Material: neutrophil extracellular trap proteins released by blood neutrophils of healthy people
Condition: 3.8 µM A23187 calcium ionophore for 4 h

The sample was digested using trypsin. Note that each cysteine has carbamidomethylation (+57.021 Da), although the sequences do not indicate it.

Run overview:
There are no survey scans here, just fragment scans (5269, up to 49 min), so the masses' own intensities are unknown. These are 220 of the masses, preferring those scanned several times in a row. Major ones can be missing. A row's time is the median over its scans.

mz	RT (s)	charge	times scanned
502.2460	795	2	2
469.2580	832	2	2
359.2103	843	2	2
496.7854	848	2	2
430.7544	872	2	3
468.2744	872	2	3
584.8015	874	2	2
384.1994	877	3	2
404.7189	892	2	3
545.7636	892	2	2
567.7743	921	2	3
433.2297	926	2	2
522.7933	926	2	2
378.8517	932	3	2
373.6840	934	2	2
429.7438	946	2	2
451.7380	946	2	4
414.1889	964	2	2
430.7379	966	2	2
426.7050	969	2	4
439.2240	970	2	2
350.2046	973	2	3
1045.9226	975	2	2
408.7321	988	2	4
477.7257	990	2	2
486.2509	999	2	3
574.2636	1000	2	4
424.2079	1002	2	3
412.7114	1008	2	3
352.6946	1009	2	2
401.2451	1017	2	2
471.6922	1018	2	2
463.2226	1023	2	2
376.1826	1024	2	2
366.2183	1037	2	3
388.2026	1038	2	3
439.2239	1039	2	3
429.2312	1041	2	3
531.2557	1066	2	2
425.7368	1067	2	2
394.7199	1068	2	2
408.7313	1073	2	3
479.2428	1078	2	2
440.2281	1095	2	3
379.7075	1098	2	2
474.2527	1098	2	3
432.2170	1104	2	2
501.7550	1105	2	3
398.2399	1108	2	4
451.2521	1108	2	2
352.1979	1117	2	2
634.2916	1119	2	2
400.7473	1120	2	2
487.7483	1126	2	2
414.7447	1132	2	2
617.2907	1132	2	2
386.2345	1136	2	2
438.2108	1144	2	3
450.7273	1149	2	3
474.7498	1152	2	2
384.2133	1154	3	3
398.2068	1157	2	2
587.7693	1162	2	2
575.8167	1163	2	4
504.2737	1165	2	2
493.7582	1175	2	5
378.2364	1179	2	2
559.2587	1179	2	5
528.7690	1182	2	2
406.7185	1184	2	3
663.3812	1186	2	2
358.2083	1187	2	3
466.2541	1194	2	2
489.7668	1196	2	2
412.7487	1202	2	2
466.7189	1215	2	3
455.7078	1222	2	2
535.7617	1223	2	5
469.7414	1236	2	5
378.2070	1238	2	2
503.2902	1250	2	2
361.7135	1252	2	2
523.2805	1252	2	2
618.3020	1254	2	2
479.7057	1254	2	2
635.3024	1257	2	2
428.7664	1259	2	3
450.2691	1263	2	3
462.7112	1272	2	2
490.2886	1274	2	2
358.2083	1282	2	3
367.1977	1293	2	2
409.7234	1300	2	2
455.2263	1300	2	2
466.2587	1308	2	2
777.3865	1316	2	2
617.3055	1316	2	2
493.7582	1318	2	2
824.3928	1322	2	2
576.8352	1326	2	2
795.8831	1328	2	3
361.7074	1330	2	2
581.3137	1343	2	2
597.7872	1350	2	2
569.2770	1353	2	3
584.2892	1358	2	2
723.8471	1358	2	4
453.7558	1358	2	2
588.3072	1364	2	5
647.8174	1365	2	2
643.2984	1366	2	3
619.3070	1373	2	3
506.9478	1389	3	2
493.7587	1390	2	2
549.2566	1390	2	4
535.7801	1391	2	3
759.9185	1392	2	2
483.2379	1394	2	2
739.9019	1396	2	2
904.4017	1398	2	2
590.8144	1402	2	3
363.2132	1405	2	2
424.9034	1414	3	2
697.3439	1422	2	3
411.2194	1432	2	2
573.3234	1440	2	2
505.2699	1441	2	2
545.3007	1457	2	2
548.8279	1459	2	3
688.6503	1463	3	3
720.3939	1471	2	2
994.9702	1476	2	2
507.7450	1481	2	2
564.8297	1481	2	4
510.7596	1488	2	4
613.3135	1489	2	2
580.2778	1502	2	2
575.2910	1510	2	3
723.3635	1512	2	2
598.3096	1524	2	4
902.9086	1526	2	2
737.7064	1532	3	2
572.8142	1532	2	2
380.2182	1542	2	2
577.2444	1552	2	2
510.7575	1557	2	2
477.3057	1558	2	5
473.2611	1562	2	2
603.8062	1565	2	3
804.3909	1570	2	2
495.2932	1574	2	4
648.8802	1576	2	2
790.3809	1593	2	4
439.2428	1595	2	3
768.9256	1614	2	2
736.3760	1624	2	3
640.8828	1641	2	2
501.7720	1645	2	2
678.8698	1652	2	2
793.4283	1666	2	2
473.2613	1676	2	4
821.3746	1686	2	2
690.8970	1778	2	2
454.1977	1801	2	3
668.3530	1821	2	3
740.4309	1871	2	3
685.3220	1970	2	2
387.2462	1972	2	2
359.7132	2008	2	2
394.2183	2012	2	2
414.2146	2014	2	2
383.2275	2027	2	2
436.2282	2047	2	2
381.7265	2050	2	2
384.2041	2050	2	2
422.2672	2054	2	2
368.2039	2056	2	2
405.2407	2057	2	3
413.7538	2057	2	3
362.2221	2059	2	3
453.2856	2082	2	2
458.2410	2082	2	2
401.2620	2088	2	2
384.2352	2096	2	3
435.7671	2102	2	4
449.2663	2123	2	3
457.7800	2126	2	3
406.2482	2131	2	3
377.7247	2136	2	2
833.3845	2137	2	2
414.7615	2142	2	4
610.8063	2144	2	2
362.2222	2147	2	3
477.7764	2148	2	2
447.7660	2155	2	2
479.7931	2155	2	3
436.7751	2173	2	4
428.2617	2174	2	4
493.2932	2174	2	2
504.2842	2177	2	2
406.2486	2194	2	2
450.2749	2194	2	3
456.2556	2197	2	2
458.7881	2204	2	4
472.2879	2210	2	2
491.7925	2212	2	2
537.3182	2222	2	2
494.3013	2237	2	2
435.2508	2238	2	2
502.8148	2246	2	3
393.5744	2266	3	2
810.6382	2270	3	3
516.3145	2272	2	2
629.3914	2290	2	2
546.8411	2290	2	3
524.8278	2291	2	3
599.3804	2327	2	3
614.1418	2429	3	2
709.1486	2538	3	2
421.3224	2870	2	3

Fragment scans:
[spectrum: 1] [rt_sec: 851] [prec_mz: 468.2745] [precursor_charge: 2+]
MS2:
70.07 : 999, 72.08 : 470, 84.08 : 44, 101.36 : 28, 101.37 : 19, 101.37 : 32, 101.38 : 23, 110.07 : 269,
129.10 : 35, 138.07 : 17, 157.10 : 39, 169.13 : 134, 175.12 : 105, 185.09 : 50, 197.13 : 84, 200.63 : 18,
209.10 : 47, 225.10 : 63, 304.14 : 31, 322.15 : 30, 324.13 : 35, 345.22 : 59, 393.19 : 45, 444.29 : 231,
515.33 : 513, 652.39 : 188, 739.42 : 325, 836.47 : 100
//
Proposed peptide: VPSHAVVAR
How sure: 0.99
Fragment assignments:
* 175.12 = y1
* 345.22 = y3
* 444.29 = y4
* 515.33 = y5
* 652.39 = y6
* 739.42 = y7
* 836.47 = y8
* 197.13 = b2
* 169.13 = a2
* 157.10 = int PS-CO
* 185.09 = int PS
* 209.10 = int HA
* 225.10 = int SH
* 304.14 = int PSH-H2O
* 322.15 = int PSH
* 393.19 = int PSHA
* 70.07 = immonium P
* 72.08 = immonium V
* 110.07 = immonium H

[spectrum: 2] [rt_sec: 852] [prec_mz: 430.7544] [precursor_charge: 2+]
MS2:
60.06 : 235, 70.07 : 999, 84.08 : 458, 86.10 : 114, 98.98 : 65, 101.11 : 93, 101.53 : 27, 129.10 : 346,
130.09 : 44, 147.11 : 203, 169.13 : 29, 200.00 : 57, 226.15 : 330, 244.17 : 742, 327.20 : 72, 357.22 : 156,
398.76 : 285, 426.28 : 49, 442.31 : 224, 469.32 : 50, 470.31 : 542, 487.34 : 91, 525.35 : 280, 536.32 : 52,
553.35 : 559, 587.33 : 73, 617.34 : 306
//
Proposed peptide: RVTIM(ox)PK
How sure: 0.98
Fragment assignments:
* 147.11 = y1
* 244.17 = y2
* 357.22 = b3
* 470.31 = b4
* 617.34 = b5
* 129.10 = y1-H2O
* 130.09 = y1-NH3
* 226.15 = y2-H2O
* 327.20 = y3-CH4SO
* 553.35 = b5-CH4SO
* 442.31 = a4
* 398.76 = p-CH4SO 2+
* 70.07 = immonium P
* 84.08 = immonium K-NH3
* 86.10 = immonium L/I
* 101.11 = immonium K

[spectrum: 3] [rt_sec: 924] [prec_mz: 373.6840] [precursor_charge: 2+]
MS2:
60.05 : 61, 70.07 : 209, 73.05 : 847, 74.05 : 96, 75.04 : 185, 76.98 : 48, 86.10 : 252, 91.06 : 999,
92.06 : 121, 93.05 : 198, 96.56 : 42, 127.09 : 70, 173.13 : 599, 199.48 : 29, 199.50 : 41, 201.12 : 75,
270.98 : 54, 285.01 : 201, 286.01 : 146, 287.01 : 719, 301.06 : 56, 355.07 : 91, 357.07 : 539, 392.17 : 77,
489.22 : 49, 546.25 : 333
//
Proposed peptide: SLGPCGR
How sure: 0.60
Close rivals: anything else [0.40]
Fragment assignments:
* 392.17 = y3
* 489.22 = y4
* 546.25 = y5
* 201.12 = b2
* 60.05 = a1
* 173.13 = a2
* 70.07 = immonium P
* 86.10 = immonium L/I

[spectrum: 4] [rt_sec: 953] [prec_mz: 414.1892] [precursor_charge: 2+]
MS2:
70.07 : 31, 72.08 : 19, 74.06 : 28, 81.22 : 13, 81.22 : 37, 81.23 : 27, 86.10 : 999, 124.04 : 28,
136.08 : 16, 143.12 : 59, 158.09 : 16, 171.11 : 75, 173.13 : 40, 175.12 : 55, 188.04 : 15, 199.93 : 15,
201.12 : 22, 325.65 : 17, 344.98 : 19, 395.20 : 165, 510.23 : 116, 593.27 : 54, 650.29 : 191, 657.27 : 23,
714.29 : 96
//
Proposed peptide: LGM(ox)DGYR
How sure: 0.99
Fragment assignments:
* 175.12 = y1
* 395.20 = y3
* 510.23 = y4
* 657.27 = y5
* 714.29 = y6
* 171.11 = b2
* 158.09 = y1-NH3
* 593.27 = y5-CH4SO
* 650.29 = y6-CH4SO
* 143.12 = a2
* 86.10 = immonium L/I
* 136.08 = immonium Y

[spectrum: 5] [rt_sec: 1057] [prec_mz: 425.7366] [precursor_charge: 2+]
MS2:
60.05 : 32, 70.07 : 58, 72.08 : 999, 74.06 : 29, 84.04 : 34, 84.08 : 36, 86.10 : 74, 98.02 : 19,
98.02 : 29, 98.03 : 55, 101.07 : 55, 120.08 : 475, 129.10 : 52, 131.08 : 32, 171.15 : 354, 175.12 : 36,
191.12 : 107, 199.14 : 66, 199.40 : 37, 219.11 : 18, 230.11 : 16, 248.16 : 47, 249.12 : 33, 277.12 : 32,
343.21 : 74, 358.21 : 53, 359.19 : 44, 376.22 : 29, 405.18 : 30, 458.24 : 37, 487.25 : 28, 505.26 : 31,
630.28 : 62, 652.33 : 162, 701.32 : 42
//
Proposed peptide: VVFEQTK
How sure: 0.95
Fragment assignments:
* 248.16 = y2
* 376.22 = y3
* 505.26 = y4
* 652.33 = y5
* 199.14 = b2
* 129.10 = y1-H2O
* 358.21 = y3-H2O
* 359.19 = y3-NH3
* 487.25 = y4-H2O
* 171.15 = a2
* 230.11 = int QT
* 249.12 = int FE-CO
* 277.12 = int FE
* 405.18 = int FEQ
* 72.08 = immonium V
* 74.06 = immonium T
* 84.04 = immonium E-H2O
* 84.08 = immonium K-NH3
* 101.07 = immonium Q
* 120.08 = immonium F

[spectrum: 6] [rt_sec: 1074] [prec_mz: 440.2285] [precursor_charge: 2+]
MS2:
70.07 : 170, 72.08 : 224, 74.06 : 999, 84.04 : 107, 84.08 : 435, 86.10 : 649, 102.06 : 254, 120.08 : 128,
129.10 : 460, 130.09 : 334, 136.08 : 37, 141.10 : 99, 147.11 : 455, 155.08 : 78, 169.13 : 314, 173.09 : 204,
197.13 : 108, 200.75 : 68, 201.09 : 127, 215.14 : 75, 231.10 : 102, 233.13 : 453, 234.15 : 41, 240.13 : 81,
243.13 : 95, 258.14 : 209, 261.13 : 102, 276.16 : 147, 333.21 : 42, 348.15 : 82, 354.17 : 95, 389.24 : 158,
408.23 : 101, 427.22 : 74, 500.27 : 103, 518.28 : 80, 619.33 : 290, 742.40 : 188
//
Proposed peptide: M(ox)LTELEK
How sure: 0.99
Fragment assignments:
* 147.11 = y1
* 276.16 = y2
* 389.24 = y3
* 518.28 = y4
* 619.33 = y5
* 261.13 = b2
* 129.10 = y1-H2O
* 130.09 = y1-NH3
* 258.14 = y2-H2O
* 500.27 = y4-H2O
* 197.13 = b2-CH4SO
* 427.22 = b4-CH4SO
* 233.13 = a2
* 408.23 = p-CH4SO 2+
* 74.06 = immonium T
* 84.04 = immonium E-H2O
* 84.08 = immonium K-NH3
* 86.10 = immonium L/I
* 102.06 = immonium E

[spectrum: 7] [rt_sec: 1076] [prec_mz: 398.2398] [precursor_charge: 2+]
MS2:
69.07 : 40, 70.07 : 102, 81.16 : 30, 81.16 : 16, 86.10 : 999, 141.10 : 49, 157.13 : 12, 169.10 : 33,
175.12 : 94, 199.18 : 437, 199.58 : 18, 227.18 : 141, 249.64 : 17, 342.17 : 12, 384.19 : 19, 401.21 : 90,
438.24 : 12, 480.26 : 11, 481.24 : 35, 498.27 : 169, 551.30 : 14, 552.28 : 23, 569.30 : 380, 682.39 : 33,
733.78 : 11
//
Proposed peptide: IIAPPER
How sure: 0.98
Fragment assignments:
* 175.12 = y1
* 401.21 = y3
* 498.27 = y4
* 249.64 = y4 2+
* 569.30 = y5
* 682.39 = y6
* 227.18 = b2
* 384.19 = y3-NH3
* 480.26 = y4-H2O
* 481.24 = y4-NH3
* 551.30 = y5-H2O
* 552.28 = y5-NH3
* 199.18 = a2
* 141.10 = int AP-CO
* 169.10 = int AP
* 70.07 = immonium P
* 86.10 = immonium L/I

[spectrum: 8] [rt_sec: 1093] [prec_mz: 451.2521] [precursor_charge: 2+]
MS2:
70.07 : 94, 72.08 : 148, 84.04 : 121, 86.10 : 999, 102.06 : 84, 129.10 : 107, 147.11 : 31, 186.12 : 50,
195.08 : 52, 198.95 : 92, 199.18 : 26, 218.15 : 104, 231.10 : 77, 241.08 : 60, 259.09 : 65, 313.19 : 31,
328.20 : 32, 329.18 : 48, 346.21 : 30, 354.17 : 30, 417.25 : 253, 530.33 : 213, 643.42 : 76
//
Proposed peptide: EEILAQAK
How sure: 0.99
Fragment assignments:
* 147.11 = y1
* 218.15 = y2
* 346.21 = y3
* 417.25 = y4
* 530.33 = y5
* 643.42 = y6
* 259.09 = b2
* 129.10 = y1-H2O
* 328.20 = y3-H2O
* 329.18 = y3-NH3
* 241.08 = b2-H2O
* 354.17 = b3-H2O
* 102.06 = a1
* 231.10 = a2
* 313.19 = int LAQ
* 84.04 = immonium E-H2O
* 86.10 = immonium L/I

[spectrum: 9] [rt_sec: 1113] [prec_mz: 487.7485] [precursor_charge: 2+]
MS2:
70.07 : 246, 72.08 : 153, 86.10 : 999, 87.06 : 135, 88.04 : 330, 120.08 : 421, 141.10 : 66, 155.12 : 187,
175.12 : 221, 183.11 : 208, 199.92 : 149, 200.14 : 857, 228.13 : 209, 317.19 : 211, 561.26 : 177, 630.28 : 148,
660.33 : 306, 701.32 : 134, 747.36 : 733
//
Proposed peptide: NLSVEDAAR
How sure: 0.99
Fragment assignments:
* 175.12 = y1
* 317.19 = y3
* 561.26 = y5
* 660.33 = y6
* 747.36 = y7
* 228.13 = b2
* 87.06 = a1
* 200.14 = a2
* 72.08 = immonium V
* 86.10 = immonium L/I
* 88.04 = immonium D

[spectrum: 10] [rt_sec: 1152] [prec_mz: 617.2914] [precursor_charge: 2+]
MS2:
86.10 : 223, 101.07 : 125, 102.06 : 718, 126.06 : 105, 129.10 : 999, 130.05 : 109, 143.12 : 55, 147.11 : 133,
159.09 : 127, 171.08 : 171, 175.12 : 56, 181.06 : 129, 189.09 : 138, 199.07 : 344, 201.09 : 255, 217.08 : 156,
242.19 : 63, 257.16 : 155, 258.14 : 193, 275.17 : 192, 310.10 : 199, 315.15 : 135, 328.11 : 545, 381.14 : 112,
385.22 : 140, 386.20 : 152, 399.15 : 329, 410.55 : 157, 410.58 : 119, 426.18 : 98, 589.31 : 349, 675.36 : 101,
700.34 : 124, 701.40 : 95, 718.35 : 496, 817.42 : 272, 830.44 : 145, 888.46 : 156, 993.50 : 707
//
Proposed peptide: ESEAVEWQQK
How sure: 0.99
Fragment assignments:
* 147.11 = y1
* 275.17 = y2
* 589.31 = y4
* 718.35 = y5
* 817.42 = y6
* 888.46 = y7
* 217.08 = b2
* 129.10 = y1-H2O
* 257.16 = y2-H2O
* 258.14 = y2-NH3
* 385.22 = y3-H2O
* 386.20 = y3-NH3
* 700.34 = y5-H2O
* 199.07 = b2-H2O
* 328.11 = b3-H2O
* 399.15 = b4-H2O
* 102.06 = a1
* 189.09 = a2
* 201.09 = int EA
* 315.15 = int WQ
* 101.07 = immonium Q
* 159.09 = immonium W

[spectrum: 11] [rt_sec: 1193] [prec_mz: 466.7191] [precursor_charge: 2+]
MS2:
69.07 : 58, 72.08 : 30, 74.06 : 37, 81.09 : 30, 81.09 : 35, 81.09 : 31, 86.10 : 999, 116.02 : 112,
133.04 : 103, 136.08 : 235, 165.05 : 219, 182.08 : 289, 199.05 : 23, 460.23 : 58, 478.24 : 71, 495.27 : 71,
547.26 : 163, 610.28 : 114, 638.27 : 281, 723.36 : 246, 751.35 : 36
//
Proposed peptide: RYGTCIY
How sure: 0.95
Fragment assignments:
* 182.08 = y1
* 478.24 = b4
* 638.27 = b5
* 751.35 = b6
* 460.23 = b4-H2O
* 610.28 = a5
* 723.36 = a6
* 74.06 = immonium T
* 86.10 = immonium L/I
* 133.04 = immonium C(cam)
* 136.08 = immonium Y

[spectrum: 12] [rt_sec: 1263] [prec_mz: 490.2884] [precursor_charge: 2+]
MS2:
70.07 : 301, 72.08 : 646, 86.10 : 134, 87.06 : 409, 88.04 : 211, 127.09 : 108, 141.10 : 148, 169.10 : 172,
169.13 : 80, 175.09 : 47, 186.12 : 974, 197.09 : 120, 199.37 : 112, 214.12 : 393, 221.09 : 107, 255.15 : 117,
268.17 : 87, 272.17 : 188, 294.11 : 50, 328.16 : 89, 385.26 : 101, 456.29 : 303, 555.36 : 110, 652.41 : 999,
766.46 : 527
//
Proposed peptide: NVNPVALPR
How sure: 0.99
Fragment assignments:
* 272.17 = y2
* 385.26 = y3
* 456.29 = y4
* 555.36 = y5
* 652.41 = y6
* 766.46 = y7
* 214.12 = b2
* 328.16 = b3
* 255.15 = y2-NH3
* 197.09 = b2-NH3
* 87.06 = a1
* 186.12 = a2
* 268.17 = int PVA
* 70.07 = immonium P
* 72.08 = immonium V
* 86.10 = immonium L/I

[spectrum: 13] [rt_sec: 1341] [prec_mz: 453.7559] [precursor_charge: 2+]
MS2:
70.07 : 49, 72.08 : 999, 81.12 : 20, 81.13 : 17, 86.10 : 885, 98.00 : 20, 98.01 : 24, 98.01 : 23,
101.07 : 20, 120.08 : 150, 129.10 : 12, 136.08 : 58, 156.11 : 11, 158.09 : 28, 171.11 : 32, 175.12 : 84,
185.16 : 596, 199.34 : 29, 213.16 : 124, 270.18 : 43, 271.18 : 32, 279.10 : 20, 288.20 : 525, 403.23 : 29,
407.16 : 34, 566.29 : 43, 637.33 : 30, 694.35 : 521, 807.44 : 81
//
Proposed peptide: VLYQLDR
How sure: 0.70
Close rivals: VLYQDLR [0.15]; anything else [0.15]
The peaks leave doubt about the order of one residue pair.
Fragment assignments for the leading candidate:
* 175.12 = y1
* 403.23 = y3
* 694.35 = y5
* 807.44 = y6
* 213.16 = b2
* 158.09 = y1-NH3
* 185.16 = a2
* 72.08 = immonium V
* 86.10 = immonium L/I
* 101.07 = immonium Q
* 136.08 = immonium Y

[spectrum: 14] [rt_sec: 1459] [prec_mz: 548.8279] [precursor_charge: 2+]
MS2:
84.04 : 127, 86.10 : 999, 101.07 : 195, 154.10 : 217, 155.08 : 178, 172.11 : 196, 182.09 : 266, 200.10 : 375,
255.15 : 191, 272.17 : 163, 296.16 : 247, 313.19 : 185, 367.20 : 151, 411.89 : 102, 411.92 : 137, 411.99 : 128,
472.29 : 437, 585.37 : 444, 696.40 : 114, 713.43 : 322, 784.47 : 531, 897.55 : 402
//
Proposed peptide: QALAQISLPR
How sure: 0.99
Fragment assignments:
* 272.17 = y2
* 472.29 = y4
* 585.37 = y5
* 713.43 = y6
* 784.47 = y7
* 897.55 = y8
* 200.10 = b2
* 313.19 = b3
* 255.15 = y2-NH3
* 696.40 = y6-NH3
* 182.09 = b2-H2O
* 296.16 = b3-NH3
* 367.20 = b4-NH3
* 101.07 = a1
* 172.11 = a2
* 84.04 = immonium Q-NH3
* 86.10 = immonium L/I

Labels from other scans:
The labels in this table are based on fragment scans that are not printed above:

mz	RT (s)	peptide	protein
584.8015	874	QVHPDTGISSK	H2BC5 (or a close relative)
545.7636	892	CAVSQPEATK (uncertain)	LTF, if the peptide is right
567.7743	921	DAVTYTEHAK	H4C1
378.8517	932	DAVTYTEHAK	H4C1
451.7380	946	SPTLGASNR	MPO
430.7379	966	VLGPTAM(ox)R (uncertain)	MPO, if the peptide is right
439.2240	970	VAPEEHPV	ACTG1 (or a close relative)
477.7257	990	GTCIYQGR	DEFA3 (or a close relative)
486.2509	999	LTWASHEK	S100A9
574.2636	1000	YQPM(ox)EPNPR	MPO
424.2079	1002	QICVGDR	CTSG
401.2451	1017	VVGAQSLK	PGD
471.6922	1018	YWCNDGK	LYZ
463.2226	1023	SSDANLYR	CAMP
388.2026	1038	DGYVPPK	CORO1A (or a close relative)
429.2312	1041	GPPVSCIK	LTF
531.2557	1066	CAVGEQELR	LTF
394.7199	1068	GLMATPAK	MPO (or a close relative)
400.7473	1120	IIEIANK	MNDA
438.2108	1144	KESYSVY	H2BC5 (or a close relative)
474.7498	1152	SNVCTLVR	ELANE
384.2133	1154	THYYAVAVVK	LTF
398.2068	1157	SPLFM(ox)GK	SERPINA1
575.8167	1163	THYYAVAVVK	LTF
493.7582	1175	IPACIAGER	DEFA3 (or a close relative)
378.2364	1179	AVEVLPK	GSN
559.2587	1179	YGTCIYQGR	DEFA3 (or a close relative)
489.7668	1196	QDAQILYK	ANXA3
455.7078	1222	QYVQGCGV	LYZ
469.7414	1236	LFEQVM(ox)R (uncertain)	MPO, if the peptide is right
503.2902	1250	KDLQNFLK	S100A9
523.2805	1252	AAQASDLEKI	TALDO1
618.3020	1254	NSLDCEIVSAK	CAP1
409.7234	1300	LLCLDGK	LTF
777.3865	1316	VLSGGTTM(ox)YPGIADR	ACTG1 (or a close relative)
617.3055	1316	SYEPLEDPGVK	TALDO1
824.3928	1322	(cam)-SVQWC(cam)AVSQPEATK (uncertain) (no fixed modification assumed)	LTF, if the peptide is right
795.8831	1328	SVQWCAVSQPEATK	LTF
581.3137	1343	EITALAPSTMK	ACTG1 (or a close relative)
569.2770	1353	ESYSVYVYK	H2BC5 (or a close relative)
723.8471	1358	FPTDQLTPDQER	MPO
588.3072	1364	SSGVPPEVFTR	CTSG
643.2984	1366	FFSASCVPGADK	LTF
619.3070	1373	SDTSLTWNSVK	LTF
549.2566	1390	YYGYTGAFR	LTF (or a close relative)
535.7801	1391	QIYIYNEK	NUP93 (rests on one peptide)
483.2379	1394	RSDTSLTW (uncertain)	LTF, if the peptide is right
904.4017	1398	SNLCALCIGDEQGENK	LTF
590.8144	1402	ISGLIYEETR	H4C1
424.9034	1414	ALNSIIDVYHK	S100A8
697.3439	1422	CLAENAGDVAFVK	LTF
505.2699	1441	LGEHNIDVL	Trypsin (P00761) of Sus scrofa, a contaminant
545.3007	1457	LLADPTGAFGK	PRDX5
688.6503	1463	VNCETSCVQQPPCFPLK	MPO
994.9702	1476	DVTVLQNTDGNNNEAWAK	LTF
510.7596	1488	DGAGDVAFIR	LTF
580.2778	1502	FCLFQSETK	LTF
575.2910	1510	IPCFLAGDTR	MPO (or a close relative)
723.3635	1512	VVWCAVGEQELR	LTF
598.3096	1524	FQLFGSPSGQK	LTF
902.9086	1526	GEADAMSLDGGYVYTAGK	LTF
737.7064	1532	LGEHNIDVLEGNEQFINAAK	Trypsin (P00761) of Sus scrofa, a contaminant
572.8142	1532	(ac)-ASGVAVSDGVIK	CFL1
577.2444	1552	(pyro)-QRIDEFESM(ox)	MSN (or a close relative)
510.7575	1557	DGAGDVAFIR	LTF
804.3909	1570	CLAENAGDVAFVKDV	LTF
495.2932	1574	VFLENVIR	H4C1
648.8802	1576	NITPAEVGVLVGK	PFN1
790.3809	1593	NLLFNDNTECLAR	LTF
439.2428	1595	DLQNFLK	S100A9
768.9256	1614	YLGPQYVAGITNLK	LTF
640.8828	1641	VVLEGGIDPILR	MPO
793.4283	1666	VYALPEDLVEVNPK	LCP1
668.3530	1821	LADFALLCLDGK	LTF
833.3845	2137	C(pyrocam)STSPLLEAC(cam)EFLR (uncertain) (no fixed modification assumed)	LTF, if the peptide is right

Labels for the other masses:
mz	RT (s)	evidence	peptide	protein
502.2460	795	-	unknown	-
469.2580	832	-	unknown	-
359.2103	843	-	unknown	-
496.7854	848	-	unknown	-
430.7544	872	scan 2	RVTIM(ox)PK	H3C1 (or a close relative)
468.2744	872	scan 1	VPSHAVVAR	LTF
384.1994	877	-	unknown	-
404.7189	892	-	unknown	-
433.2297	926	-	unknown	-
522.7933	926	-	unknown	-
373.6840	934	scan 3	SLGPCGR (uncertain)	AZU1, if the peptide is right
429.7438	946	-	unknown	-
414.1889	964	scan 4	LGM(ox)DGYR	LYZ
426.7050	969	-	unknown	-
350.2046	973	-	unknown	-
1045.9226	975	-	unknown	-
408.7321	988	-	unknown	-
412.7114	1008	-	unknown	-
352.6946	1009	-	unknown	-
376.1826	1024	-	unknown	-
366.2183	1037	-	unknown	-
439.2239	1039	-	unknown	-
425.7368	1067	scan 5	VVFEQTK	TPI1
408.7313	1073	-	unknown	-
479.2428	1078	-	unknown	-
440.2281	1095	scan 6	M(ox)LTELEK	S100A8
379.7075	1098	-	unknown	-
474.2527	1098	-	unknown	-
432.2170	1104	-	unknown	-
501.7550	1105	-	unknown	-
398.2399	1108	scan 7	IIAPPER	ACTG1 (or a close relative)
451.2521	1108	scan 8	EEILAQAK	MYH9
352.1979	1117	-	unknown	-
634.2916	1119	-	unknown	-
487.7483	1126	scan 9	NLSVEDAAR	CAT
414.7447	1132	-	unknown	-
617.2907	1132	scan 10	ESEAVEWQQK	MSN
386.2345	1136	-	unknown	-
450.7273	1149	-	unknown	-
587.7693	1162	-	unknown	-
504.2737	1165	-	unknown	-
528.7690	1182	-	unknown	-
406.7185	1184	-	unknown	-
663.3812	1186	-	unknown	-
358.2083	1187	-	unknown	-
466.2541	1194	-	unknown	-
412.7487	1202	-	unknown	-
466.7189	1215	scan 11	RYGTCIY	DEFA3 (or a close relative)
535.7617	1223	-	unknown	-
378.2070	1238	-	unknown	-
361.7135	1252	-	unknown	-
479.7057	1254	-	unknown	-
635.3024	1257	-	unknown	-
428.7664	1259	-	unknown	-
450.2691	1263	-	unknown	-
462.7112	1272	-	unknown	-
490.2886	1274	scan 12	NVNPVALPR	CTSG
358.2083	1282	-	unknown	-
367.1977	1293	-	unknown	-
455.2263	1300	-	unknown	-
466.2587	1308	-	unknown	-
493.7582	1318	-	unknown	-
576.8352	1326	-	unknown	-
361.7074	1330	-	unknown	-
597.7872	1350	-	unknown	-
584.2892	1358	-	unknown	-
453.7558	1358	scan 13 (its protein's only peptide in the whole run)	VLYQLDR (uncertain)	POLR3A, if the peptide is right (rests on one peptide)
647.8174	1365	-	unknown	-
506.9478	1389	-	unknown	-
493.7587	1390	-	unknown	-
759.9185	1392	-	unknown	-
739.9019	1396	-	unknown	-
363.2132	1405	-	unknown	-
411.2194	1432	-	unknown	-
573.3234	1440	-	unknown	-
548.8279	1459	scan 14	QALAQISLPR	MPO
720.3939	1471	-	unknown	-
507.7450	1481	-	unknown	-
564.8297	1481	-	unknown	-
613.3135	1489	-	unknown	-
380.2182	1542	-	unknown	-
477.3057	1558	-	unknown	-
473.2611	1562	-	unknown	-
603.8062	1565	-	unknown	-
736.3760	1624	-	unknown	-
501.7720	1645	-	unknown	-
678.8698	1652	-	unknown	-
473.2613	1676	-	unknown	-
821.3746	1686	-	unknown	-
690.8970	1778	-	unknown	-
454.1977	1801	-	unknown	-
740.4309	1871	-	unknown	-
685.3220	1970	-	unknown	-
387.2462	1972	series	probably an ethoxylated polymer, one of a series with steps of C2H4O	-
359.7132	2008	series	probably an ethoxylated polymer, one of a series with steps of C2H4O	-
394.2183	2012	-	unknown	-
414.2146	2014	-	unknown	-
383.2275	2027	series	probably an ethoxylated polymer, one of a series with steps of C2H4O	-
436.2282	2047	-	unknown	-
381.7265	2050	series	probably an ethoxylated polymer, one of a series with steps of C2H4O	-
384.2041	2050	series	probably an ethoxylated polymer, one of a series with steps of C2H4O	-
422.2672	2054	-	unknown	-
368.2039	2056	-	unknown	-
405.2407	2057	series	probably an ethoxylated polymer, one of a series with steps of C2H4O	-
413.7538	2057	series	probably an ethoxylated polymer, one of a series with steps of C2H4O	-
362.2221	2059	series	probably an ethoxylated polymer, one of a series with steps of C2H4O	-
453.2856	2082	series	probably an ethoxylated polymer, one of a series with steps of C2H4O	-
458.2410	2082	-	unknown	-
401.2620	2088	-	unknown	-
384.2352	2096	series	probably an ethoxylated polymer, one of a series with steps of C2H4O	-
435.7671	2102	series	probably an ethoxylated polymer, one of a series with steps of C2H4O	-
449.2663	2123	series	probably an ethoxylated polymer, one of a series with steps of C2H4O	-
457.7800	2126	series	probably an ethoxylated polymer, one of a series with steps of C2H4O	-
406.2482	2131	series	probably an ethoxylated polymer, one of a series with steps of C2H4O	-
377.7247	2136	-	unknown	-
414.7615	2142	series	probably an ethoxylated polymer, one of a series with steps of C2H4O	-
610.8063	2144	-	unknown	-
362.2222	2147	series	probably an ethoxylated polymer, one of a series with steps of C2H4O	-
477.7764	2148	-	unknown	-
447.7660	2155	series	probably an ethoxylated polymer, one of a series with steps of C2H4O	-
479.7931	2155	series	probably an ethoxylated polymer, one of a series with steps of C2H4O	-
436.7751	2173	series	probably an ethoxylated polymer, one of a series with steps of C2H4O	-
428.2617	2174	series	probably an ethoxylated polymer, one of a series with steps of C2H4O	-
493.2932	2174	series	probably an ethoxylated polymer, one of a series with steps of C2H4O	-
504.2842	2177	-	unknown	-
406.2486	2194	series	probably an ethoxylated polymer, one of a series with steps of C2H4O	-
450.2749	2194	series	probably an ethoxylated polymer, one of a series with steps of C2H4O	-
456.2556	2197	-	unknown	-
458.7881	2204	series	probably an ethoxylated polymer, one of a series with steps of C2H4O	-
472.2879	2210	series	probably an ethoxylated polymer, one of a series with steps of C2H4O	-
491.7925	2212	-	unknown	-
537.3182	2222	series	probably an ethoxylated polymer, one of a series with steps of C2H4O	-
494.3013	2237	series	probably an ethoxylated polymer, one of a series with steps of C2H4O	-
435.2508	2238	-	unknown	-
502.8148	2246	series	probably an ethoxylated polymer, one of a series with steps of C2H4O	-
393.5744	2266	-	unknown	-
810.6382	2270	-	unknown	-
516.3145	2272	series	probably an ethoxylated polymer, one of a series with steps of C2H4O	-
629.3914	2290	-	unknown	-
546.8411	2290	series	probably an ethoxylated polymer, one of a series with steps of C2H4O	-
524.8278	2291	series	probably an ethoxylated polymer, one of a series with steps of C2H4O	-
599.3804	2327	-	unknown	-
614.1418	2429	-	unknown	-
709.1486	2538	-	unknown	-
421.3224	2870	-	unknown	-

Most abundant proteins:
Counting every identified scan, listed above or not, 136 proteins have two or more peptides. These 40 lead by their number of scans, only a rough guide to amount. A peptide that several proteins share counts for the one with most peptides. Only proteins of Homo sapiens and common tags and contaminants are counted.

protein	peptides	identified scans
Lactotransferrin (LTF, P02788)	76	131
Myeloperoxidase (MPO, P05164)	47	77
Actin, cytoplasmic 2 (ACTG1, P63261)	43	62
Myosin-9 (MYH9, P35579)	38	42
Cathepsin G (CTSG, P08311)	14	23
Complement C3 (C3, P01024)	21	22
Histone H4 (H4C1, P62805)	15	21
Albumin (ALB, P02768)	19	20
Trypsin (P00761, Sus scrofa), a common contaminant	5	19
Keratin, type II cytoskeletal 1 (KRT1, P04264), a common contaminant	17	18
Coronin-1A (CORO1A, P31146)	16	18
Adenylyl cyclase-associated protein 1 (CAP1, Q01518)	14	18
Filamin-A (FLNA, P21333)	17	17
Alpha-enolase (ENO1, P06733)	16	16
Lysozyme C (LYZ, P61626)	10	16
Gelsolin (GSN, P06396)	14	15
Plastin-2 (LCP1, P13796)	14	15
Histone H2B type 1-D (H2BC5, P58876) (or a close relative)	8	15
Leukotriene A-4 hydrolase (LTA4H, P09960)	14	14
Phosphoglycerate kinase 1 (PGK1, P00558)	13	14
Transketolase (TKT, P29401)	13	14
Annexin A3 (ANXA3, P12429)	12	14
Protein S100-A8 (S100A8, P05109)	7	14
Ceruloplasmin (CP, P00450)	13	13
Keratin, type I cytoskeletal 10 (KRT10, P13645), a common contaminant	12	13
Pyruvate kinase PKM (PKM, P14618)	12	13
Protein S100-A9 (S100A9, P06702)	7	13
Neutrophil defensin 3 (DEFA3, P59666) (or a close relative)	5	13
Vimentin (VIM, P08670)	12	12
Heat shock 70 kDa protein 1A (HSPA1A, P0DMV8)	12	12
Profilin-1 (PFN1, P07737)	10	12
Haptoglobin (HP, P00738)	11	11
Myeloid cell nuclear differentiation antigen (MNDA, P41218)	10	11
Annexin A1 (ANXA1, P04083)	10	11
Leukocyte elastase inhibitor (SERPINB1, P30740)	10	11
Azurocidin (AZU1, P20160)	9	11
Neutrophil elastase (ELANE, P08246)	9	11
Fructose-bisphosphate aldolase A (ALDOA, P04075)	8	10
Histone H3.1 (H3C1, P68431) (or a close relative)	6	10
Vinculin (VCL, P18206)	9	9